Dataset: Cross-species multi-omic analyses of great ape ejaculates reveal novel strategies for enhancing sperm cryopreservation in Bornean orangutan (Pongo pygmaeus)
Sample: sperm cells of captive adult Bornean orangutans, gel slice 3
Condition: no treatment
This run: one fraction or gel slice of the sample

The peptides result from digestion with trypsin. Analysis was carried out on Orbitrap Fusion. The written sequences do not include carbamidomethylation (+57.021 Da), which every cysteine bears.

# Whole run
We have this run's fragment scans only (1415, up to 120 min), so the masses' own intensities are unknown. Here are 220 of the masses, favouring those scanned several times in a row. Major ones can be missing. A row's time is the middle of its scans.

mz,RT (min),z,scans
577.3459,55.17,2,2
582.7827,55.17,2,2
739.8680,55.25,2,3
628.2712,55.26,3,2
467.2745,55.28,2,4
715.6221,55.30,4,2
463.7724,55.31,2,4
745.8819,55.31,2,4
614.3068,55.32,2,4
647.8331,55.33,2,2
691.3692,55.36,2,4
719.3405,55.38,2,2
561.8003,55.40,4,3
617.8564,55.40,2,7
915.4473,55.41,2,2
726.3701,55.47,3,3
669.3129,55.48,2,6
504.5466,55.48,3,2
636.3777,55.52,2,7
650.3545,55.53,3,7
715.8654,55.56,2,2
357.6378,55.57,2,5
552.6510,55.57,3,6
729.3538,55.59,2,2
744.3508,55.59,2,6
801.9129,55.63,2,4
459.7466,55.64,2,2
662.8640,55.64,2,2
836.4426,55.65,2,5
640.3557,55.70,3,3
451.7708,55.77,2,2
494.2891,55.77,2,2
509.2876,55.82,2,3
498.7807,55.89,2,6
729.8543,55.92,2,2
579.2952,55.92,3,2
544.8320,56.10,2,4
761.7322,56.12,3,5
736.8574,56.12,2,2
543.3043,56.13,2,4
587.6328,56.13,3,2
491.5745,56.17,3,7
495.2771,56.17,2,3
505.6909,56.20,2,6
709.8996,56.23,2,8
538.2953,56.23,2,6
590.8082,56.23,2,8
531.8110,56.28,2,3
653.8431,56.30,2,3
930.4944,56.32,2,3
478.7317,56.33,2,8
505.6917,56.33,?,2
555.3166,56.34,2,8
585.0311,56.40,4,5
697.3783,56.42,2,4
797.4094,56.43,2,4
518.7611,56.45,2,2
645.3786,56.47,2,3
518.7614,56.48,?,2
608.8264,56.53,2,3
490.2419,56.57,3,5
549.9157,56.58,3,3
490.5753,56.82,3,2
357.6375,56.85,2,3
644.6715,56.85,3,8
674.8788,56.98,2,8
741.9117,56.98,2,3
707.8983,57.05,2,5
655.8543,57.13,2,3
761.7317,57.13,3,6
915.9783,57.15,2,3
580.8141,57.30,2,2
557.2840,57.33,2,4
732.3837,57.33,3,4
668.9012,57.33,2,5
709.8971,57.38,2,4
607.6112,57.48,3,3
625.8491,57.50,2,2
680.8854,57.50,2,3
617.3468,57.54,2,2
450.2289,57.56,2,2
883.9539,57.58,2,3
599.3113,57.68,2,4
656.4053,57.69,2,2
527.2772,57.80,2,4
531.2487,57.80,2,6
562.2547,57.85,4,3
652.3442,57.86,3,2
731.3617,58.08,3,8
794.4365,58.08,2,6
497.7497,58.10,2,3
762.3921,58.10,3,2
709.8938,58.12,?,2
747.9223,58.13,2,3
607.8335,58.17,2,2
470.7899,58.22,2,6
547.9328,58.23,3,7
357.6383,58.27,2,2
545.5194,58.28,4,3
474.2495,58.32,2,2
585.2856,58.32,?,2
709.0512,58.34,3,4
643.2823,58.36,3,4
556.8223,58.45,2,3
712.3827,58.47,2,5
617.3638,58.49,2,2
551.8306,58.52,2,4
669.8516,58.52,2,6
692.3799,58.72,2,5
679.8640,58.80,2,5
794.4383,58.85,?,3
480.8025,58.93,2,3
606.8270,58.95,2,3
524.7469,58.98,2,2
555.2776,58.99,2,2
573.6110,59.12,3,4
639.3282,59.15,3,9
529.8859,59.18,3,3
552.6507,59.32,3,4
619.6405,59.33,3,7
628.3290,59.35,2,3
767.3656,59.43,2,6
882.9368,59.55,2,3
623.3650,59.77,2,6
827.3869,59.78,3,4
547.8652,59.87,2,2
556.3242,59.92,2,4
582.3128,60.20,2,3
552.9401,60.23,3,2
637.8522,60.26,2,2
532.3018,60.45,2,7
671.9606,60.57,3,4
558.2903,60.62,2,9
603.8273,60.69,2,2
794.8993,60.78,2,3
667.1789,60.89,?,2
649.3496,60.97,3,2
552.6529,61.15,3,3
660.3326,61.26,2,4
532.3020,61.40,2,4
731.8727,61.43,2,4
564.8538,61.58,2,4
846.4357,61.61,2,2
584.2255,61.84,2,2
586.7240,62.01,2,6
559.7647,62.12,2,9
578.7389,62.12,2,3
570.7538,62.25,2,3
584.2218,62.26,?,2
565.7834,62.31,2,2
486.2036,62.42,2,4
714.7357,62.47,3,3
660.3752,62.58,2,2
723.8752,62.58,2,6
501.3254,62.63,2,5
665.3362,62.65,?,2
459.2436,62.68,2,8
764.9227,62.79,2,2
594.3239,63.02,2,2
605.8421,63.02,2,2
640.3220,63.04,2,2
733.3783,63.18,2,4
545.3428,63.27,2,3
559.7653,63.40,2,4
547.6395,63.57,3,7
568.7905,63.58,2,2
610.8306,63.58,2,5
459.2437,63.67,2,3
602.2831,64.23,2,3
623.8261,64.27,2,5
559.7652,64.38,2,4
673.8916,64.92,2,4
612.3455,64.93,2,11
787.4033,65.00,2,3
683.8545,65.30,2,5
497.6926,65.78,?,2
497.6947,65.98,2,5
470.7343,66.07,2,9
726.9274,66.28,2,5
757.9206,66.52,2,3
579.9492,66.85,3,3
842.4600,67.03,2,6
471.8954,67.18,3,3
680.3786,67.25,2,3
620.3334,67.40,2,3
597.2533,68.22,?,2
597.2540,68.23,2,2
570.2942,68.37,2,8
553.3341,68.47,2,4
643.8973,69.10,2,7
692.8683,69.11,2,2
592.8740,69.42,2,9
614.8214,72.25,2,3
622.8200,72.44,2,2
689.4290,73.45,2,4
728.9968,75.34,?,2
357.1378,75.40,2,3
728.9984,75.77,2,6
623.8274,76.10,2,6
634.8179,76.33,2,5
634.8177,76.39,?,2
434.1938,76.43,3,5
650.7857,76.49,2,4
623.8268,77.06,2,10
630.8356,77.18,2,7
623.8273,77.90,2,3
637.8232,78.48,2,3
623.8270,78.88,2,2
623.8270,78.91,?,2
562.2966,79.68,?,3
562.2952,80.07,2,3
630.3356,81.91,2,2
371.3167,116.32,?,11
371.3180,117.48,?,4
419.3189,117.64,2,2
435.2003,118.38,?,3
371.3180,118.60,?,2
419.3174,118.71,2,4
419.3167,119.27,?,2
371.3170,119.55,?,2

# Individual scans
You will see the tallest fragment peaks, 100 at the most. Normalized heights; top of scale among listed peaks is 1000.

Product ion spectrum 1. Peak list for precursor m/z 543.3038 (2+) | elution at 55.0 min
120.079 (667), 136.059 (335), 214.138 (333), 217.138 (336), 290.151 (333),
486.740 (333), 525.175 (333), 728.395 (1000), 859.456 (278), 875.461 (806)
Peptide call: LPFPIIDDR
Reliability: 0.85
Fragment matches:
120.079 → imm(F)
290.151 → y2
728.395 → y6
875.461 → y7

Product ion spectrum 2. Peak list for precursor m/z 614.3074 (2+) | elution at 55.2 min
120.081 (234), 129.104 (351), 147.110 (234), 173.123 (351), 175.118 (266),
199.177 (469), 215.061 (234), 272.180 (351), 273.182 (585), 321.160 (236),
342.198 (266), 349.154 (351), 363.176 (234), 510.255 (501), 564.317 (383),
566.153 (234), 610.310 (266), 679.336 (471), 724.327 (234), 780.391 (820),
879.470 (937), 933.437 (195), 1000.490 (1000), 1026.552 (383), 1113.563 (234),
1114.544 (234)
Peptide call: NSFVTDIFER
Reliability: 0.99
Fragment matches:
120.081 → imm(F)
175.118 → y1
321.160 → a3
349.154 → b3
564.317 → y4
679.336 → y5
780.391 → y6
879.470 → y7
1113.563 → y9

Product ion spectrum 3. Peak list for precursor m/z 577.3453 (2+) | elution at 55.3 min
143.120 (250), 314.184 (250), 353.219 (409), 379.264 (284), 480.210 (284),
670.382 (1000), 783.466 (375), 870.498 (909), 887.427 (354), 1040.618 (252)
Peptide call: LGLSIPDLTPK
Reliability: 0.90
Fragment matches:
143.120 → a2
353.219 → b4-H2O
670.382 → y6
783.466 → y7
870.498 → y8
1040.618 → y10

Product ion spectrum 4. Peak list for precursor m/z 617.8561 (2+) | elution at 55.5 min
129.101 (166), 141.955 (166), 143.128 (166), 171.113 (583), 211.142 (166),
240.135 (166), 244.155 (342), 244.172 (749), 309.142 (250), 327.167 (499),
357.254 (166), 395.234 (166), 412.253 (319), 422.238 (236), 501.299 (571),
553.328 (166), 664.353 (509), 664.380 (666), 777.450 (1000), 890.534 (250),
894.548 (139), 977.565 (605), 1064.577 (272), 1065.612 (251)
Peptide call: GLSSLLYGSIPK
Reliability: 0.99
Fragment matches:
129.101 → y1-H2O
171.113 → b2
211.142 → internal IP
240.135 → b3-H2O
327.167 → b4-H2O
357.254 → y3
501.299 → y5
553.328 → b6-H2O
664.353 → y6
777.450 → y7
890.534 → y8
977.565 → y9

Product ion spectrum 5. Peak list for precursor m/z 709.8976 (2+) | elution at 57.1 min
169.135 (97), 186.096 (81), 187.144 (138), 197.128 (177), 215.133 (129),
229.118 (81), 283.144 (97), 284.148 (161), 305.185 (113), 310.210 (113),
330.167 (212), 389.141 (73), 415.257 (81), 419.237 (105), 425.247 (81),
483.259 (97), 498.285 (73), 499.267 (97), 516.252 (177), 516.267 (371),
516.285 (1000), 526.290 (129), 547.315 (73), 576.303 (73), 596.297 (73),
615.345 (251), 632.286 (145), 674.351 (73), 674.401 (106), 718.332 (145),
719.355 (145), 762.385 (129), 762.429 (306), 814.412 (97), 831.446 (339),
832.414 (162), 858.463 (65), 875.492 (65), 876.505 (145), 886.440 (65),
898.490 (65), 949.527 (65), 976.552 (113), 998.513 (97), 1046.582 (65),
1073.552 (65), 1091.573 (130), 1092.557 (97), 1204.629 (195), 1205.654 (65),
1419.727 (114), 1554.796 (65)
Peptide call: LTLDTIFVPNTGK
Reliability: 0.99
Fragment matches:
187.144 → a2
197.128 → b2-H2O
305.185 → y3
310.210 → b3-H2O
330.167 → internal TLD
425.247 → b4-H2O
516.285 → y5
526.290 → b5-H2O
615.345 → y6
762.429 → y7
858.463 → y8-NH3
875.492 → y8
976.552 → y9
1073.552 → y10-H2O
1091.573 → y10

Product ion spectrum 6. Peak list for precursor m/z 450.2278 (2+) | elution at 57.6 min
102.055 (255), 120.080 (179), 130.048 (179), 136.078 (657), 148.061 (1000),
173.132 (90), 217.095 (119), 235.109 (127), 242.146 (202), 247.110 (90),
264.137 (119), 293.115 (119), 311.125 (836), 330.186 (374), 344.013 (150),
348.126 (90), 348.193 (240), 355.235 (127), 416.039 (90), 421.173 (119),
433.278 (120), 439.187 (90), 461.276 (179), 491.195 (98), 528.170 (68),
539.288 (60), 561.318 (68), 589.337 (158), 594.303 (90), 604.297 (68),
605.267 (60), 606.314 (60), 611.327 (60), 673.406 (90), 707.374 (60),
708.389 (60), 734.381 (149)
Peptide call: FSLLQYE
Reliability: 0.98
Fragment matches:
102.055 → imm(E)
120.080 → imm(F)
130.048 → y1-H2O
136.078 → imm(Y)
148.061 → y1
217.095 → b2-H2O
235.109 → b2
293.115 → y2-H2O
311.125 → y2
330.186 → b3-H2O
348.193 → b3
355.235 → internal LLQ
421.173 → y3-H2O
439.187 → y3
461.276 → b4
589.337 → b5

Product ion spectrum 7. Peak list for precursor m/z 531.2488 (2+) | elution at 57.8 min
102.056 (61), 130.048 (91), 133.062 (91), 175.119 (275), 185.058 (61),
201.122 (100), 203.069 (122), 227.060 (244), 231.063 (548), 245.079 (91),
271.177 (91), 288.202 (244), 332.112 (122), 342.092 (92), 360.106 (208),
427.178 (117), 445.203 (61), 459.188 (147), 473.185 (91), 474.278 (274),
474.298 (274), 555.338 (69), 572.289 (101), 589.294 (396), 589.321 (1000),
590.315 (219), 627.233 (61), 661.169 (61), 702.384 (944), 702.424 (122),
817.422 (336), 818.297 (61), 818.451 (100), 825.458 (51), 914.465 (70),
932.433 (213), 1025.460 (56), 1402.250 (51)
Peptide call: [+42.0106]-SDDIDWLR
Reliability: 0.99
Fragment matches:
102.056 → a1
130.048 → b1
175.119 → y1
231.063 → internal DD
245.079 → b2
271.177 → y2-NH3
288.202 → y2
332.112 → a3
342.092 → b3-H2O
360.106 → b3
473.185 → b4
474.278 → y3
572.289 → y4-NH3
589.321 → y4
702.384 → y5
817.422 → y6
932.433 → y7

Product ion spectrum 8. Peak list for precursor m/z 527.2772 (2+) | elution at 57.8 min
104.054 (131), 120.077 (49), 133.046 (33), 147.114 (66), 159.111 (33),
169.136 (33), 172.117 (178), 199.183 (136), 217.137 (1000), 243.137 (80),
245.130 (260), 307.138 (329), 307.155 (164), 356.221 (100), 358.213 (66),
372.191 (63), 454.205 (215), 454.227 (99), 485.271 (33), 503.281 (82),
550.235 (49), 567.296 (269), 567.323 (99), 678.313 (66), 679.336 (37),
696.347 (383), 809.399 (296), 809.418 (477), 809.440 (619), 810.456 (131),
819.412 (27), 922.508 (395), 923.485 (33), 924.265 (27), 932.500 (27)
Peptide call: MLLELFCK
Reliability: 0.99
Fragment matches:
104.054 → imm(M)
120.077 → imm(F)
147.114 → y1
217.137 → a2
245.130 → b2
307.138 → y2
358.213 → b3
454.205 → y3
503.281 → internal LELF
567.296 → y4
678.313 → y5-H2O
696.347 → y5
809.418 → y6
922.508 → y7

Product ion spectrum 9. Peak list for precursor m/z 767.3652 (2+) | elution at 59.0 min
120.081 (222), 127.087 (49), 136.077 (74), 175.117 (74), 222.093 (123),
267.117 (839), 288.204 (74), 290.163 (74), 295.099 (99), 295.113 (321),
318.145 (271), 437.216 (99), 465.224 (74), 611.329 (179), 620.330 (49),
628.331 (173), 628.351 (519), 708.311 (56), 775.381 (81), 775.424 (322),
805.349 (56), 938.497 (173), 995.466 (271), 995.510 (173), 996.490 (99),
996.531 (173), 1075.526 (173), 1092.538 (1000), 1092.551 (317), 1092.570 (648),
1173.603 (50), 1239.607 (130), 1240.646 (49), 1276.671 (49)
Peptide call: MYFPGYFPNELR
Reliability: 0.99
Fragment matches:
120.081 → imm(F)
136.077 → imm(Y)
175.117 → y1
267.117 → a2
288.204 → y2
295.113 → b2
318.145 → internal PGY
611.329 → y5-NH3
628.351 → y5
775.424 → y6
938.497 → y7
995.510 → y8
1075.526 → y9-NH3
1092.551 → y9
1239.607 → y10

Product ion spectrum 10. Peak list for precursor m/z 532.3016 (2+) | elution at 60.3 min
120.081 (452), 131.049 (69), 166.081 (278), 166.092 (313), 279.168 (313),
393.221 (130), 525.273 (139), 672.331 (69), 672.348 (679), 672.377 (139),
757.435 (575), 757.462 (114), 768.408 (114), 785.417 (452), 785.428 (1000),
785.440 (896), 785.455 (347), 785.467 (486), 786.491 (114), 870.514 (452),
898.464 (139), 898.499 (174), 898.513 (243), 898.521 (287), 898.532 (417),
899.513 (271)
Peptide call: RPPSSFLLF
Reliability: 0.98
Fragment matches:
120.081 → imm(F)
279.168 → y2
393.221 → b7++
525.273 → b5
672.348 → b6
757.435 → a7
768.408 → b7-NH3
785.428 → b7
870.514 → a8
898.513 → b8
899.513 → b8 iso1

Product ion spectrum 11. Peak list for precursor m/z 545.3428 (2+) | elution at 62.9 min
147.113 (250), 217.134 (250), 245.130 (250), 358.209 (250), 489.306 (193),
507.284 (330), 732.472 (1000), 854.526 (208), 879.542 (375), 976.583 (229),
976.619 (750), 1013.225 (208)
Peptide call: LPFLVM[+15.9949]IIK
Reliability: 0.99
Fragment matches:
147.113 → y1
217.134 → internal PF-CO
245.130 → internal PF
358.209 → b3
732.472 → y6
879.542 → y7
976.583 → y8

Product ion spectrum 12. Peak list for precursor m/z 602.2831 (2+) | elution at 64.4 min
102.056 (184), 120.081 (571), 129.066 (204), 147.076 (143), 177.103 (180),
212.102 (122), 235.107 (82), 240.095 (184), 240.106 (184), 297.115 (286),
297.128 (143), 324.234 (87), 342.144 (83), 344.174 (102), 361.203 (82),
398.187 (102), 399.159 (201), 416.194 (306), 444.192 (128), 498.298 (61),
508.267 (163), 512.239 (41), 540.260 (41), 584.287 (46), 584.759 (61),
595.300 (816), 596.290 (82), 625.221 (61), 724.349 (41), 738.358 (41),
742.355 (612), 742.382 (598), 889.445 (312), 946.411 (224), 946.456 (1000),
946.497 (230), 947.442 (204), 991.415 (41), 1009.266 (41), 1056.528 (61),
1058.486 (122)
Peptide call: EQGFFSFWR
Reliability: 0.99
Fragment matches:
102.056 → a1
120.081 → imm(F)
235.107 → internal FS
240.095 → b2-H2O
297.115 → b3-H2O
344.174 → y2-NH3
361.203 → y2
444.192 → b4-H2O
508.267 → y3
595.300 → y4
724.349 → y5-H2O
742.355 → y5
889.445 → y6
946.456 → y7

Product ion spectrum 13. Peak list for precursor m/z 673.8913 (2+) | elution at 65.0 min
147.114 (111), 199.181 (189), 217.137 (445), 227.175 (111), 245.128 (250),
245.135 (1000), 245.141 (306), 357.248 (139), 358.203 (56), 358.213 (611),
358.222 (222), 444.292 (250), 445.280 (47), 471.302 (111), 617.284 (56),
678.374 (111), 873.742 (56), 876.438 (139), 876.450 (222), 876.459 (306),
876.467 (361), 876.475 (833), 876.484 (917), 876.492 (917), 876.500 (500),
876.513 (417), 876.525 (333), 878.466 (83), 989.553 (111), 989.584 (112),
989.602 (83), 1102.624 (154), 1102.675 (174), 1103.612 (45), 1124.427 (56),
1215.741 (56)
Peptide call: MLLIPTSFSPLK
Reliability: 0.99
Fragment matches:
147.114 → y1
217.137 → a2
245.135 → b2
357.248 → y3
358.213 → b3
471.302 → b4
678.374 → y6
876.484 → y8
989.553 → y9
1215.741 → y11

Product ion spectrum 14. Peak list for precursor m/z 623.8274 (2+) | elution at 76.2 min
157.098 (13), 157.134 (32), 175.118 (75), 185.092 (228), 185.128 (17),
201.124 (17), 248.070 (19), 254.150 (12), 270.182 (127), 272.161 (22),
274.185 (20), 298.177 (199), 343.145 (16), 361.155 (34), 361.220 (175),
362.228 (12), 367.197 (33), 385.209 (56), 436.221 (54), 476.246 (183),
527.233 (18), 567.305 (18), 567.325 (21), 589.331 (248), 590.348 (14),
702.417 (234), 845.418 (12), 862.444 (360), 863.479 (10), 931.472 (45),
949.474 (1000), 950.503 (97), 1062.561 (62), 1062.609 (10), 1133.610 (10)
Peptide call: [+42.0106]-AALSCLLDSVR
Reliability: 0.99
Fragment matches:
157.098 → a2
157.134 → internal AL-CO
175.118 → y1
185.092 → b2
185.128 → internal AL
201.124 → internal LS
248.070 → internal SC
254.150 → internal ALS-H2O
270.182 → a3
272.161 → internal ALS
274.185 → y2
298.177 → b3
343.145 → internal LSC-H2O
361.155 → internal LSC
361.220 → y3
367.197 → b4-H2O
385.209 → b4
476.246 → y4
527.233 → b5-H2O
567.305 → y10++
589.331 → y5
702.417 → y6
845.418 → y7-NH3
862.444 → y7
931.472 → y8-H2O
949.474 → y8
1062.561 → y9
1133.610 → y10

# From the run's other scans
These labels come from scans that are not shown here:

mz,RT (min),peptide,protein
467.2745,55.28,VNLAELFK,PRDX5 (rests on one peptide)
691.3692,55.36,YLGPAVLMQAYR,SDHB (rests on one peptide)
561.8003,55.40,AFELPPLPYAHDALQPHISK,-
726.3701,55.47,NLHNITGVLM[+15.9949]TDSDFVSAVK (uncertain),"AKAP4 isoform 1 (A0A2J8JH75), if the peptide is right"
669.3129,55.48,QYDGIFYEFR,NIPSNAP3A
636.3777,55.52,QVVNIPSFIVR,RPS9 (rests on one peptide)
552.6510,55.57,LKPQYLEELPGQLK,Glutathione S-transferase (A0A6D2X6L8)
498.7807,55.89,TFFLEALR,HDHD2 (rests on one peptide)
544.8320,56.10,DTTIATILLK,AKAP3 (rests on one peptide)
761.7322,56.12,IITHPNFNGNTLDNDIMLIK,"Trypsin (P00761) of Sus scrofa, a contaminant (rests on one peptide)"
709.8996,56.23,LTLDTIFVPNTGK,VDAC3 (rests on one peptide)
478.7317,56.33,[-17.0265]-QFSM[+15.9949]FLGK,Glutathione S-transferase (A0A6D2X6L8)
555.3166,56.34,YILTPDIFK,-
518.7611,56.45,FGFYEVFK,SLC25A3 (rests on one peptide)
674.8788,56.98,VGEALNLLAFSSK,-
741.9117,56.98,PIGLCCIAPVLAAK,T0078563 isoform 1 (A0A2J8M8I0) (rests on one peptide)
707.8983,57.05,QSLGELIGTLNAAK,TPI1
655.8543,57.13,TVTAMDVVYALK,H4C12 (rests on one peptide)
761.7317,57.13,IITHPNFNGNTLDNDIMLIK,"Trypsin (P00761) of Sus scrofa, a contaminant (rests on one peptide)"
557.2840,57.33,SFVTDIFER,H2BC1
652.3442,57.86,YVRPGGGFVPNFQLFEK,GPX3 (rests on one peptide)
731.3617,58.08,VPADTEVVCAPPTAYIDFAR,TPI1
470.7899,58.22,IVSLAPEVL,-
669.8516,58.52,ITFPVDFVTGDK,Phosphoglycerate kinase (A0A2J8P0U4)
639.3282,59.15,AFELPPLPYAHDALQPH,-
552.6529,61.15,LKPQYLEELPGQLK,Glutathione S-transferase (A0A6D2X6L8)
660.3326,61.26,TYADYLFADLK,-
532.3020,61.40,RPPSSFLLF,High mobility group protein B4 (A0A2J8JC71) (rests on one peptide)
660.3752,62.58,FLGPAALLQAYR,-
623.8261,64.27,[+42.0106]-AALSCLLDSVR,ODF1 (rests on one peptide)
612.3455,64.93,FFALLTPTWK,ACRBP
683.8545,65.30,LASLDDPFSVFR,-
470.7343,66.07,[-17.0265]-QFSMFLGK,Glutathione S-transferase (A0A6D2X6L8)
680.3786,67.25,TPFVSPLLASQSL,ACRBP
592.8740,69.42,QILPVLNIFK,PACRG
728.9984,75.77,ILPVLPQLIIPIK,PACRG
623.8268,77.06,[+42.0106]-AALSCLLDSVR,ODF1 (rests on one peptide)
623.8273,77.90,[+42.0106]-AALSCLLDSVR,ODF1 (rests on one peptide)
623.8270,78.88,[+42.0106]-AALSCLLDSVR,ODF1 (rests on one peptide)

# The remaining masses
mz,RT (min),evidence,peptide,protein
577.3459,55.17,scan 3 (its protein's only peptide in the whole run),LGLSIPDLTPK,TMEM65 (rests on one peptide)
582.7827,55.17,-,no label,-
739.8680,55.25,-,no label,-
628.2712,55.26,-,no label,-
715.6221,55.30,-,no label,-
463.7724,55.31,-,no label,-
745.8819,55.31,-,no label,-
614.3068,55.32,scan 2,NSFVTDIFER,H2BC1
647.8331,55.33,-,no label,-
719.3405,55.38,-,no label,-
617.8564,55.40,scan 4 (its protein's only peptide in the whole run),GLSSLLYGSIPK,SLC25A1 (rests on one peptide)
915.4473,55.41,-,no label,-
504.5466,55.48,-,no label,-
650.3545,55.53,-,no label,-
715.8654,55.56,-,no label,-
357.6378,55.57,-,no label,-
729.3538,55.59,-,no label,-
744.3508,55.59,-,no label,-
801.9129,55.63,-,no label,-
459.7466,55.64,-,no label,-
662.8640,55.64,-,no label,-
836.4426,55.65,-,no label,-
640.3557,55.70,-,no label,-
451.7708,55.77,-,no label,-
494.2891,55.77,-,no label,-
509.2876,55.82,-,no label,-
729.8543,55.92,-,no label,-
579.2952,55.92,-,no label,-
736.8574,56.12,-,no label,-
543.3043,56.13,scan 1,LPFPIIDDR,PRDX6
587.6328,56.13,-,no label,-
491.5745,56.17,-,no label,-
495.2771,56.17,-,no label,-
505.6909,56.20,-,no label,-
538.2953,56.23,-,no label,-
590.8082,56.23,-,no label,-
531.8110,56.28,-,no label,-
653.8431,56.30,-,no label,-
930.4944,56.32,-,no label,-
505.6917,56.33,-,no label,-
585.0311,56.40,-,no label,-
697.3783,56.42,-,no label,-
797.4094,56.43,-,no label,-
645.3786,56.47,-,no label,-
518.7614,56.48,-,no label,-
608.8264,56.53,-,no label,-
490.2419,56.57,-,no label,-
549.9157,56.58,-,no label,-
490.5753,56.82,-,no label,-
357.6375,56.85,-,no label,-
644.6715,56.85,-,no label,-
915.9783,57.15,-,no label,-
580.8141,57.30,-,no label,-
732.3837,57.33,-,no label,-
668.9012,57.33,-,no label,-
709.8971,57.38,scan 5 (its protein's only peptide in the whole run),LTLDTIFVPNTGK,VDAC3 (rests on one peptide)
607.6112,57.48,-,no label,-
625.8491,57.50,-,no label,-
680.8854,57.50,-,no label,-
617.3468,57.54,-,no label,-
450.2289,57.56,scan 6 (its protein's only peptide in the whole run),FSLLQYE,APRT (rests on one peptide)
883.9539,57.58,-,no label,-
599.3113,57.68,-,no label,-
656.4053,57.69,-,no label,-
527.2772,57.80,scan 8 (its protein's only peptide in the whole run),MLLELFCK,GSTO2 (rests on one peptide)
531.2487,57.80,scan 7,[+42.0106]-SDDIDWLR,AKAP4 isoform 1 (A0A2J8JH75)
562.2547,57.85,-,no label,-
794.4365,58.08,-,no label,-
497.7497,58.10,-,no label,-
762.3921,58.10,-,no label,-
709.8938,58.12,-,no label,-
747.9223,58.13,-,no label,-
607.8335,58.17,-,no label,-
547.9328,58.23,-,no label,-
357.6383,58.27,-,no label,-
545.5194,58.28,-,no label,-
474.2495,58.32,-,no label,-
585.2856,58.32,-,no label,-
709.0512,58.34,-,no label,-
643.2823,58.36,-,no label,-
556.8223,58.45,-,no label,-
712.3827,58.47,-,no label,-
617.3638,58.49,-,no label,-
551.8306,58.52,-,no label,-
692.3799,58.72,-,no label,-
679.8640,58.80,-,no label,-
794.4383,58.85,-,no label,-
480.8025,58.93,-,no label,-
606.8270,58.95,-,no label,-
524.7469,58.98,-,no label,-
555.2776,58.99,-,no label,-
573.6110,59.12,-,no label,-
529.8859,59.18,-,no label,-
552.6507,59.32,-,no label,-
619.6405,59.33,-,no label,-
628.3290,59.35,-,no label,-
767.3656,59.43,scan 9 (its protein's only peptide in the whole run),MYFPGYFPNELR,IZUMO4 (rests on one peptide)
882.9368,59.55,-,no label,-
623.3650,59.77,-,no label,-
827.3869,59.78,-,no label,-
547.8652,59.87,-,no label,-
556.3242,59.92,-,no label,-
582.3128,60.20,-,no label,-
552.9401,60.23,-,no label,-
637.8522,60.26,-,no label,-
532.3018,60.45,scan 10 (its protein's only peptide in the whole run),RPPSSFLLF,High mobility group protein B4 (A0A2J8JC71) (rests on one peptide)
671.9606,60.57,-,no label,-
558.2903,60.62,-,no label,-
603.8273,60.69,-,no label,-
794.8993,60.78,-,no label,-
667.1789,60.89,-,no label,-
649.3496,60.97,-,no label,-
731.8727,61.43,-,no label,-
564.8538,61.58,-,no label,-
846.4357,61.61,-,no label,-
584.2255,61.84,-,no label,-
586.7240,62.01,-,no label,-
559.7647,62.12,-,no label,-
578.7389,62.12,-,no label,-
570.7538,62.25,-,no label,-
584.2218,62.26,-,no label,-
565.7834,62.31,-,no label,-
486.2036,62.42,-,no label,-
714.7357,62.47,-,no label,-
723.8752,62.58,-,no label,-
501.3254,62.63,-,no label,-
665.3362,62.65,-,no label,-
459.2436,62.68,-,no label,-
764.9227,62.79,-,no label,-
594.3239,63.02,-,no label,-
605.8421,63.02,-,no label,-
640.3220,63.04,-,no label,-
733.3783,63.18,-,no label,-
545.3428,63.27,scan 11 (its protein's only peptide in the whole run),LPFLVM[+15.9949]IIK,CFAP20 (rests on one peptide)
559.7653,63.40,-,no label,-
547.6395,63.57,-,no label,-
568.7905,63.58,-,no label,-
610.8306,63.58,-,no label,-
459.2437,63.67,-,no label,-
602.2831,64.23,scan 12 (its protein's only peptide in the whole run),EQGFFSFWR,SLC25A31 (rests on one peptide)
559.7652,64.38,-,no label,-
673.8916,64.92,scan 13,MLLIPTSFSPLK,NIPSNAP3A
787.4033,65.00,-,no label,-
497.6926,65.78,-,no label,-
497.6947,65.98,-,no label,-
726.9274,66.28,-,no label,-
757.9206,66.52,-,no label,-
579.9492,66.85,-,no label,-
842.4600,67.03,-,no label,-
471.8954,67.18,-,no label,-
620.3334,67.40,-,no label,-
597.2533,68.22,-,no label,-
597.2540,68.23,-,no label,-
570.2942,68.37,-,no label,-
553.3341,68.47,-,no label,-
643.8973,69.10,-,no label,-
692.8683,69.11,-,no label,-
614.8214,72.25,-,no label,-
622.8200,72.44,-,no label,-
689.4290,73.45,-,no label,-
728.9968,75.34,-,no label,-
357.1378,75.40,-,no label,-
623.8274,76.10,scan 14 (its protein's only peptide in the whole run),[+42.0106]-AALSCLLDSVR,ODF1 (rests on one peptide)
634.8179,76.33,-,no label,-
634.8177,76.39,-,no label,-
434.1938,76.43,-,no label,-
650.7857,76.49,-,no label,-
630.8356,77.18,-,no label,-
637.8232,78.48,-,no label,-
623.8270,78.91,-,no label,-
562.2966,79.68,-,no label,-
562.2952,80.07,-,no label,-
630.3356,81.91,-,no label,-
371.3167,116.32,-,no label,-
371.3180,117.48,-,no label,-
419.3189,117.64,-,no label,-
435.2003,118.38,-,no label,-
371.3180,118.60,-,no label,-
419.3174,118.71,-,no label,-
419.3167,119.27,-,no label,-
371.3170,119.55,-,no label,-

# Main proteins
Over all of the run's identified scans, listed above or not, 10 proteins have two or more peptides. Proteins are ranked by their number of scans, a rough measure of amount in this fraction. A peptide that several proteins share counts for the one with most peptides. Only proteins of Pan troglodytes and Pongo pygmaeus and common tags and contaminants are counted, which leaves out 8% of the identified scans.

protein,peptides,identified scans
"Glutathione S-transferase (CK820_G0043735, A0A6D2X6L8, Pan troglodytes)",2,15
"PACRG isoform 1 (PACRG, A0A6D2X7E6, Pan troglodytes)",2,11
"small monomeric GTPase (RAB2A, G2HDW3, Pan troglodytes)",3,8
"Triosephosphate isomerase (TPI1, P60175, Pan troglodytes)",3,7
"Nipsnap homolog 3A (NIPSNAP3A, H2QXM5, Pan troglodytes)",2,6
"Acrosin-binding protein (ACRBP, G2HEW0, Pan troglodytes)",2,5
"Histone H2B (H2BC1, A0A0B4J2I5, Pan troglodytes)",2,4
"AKAP4 isoform 1 (CK820_G0047716, A0A2J8JH75, Pan troglodytes)",2,3
"Phosphoglycerate kinase (CK820_G0007374, A0A2J8P0U4, Pan troglodytes)",2,2
"Peroxiredoxin-6 (PRDX6, H2RFX7, Pan troglodytes)",2,2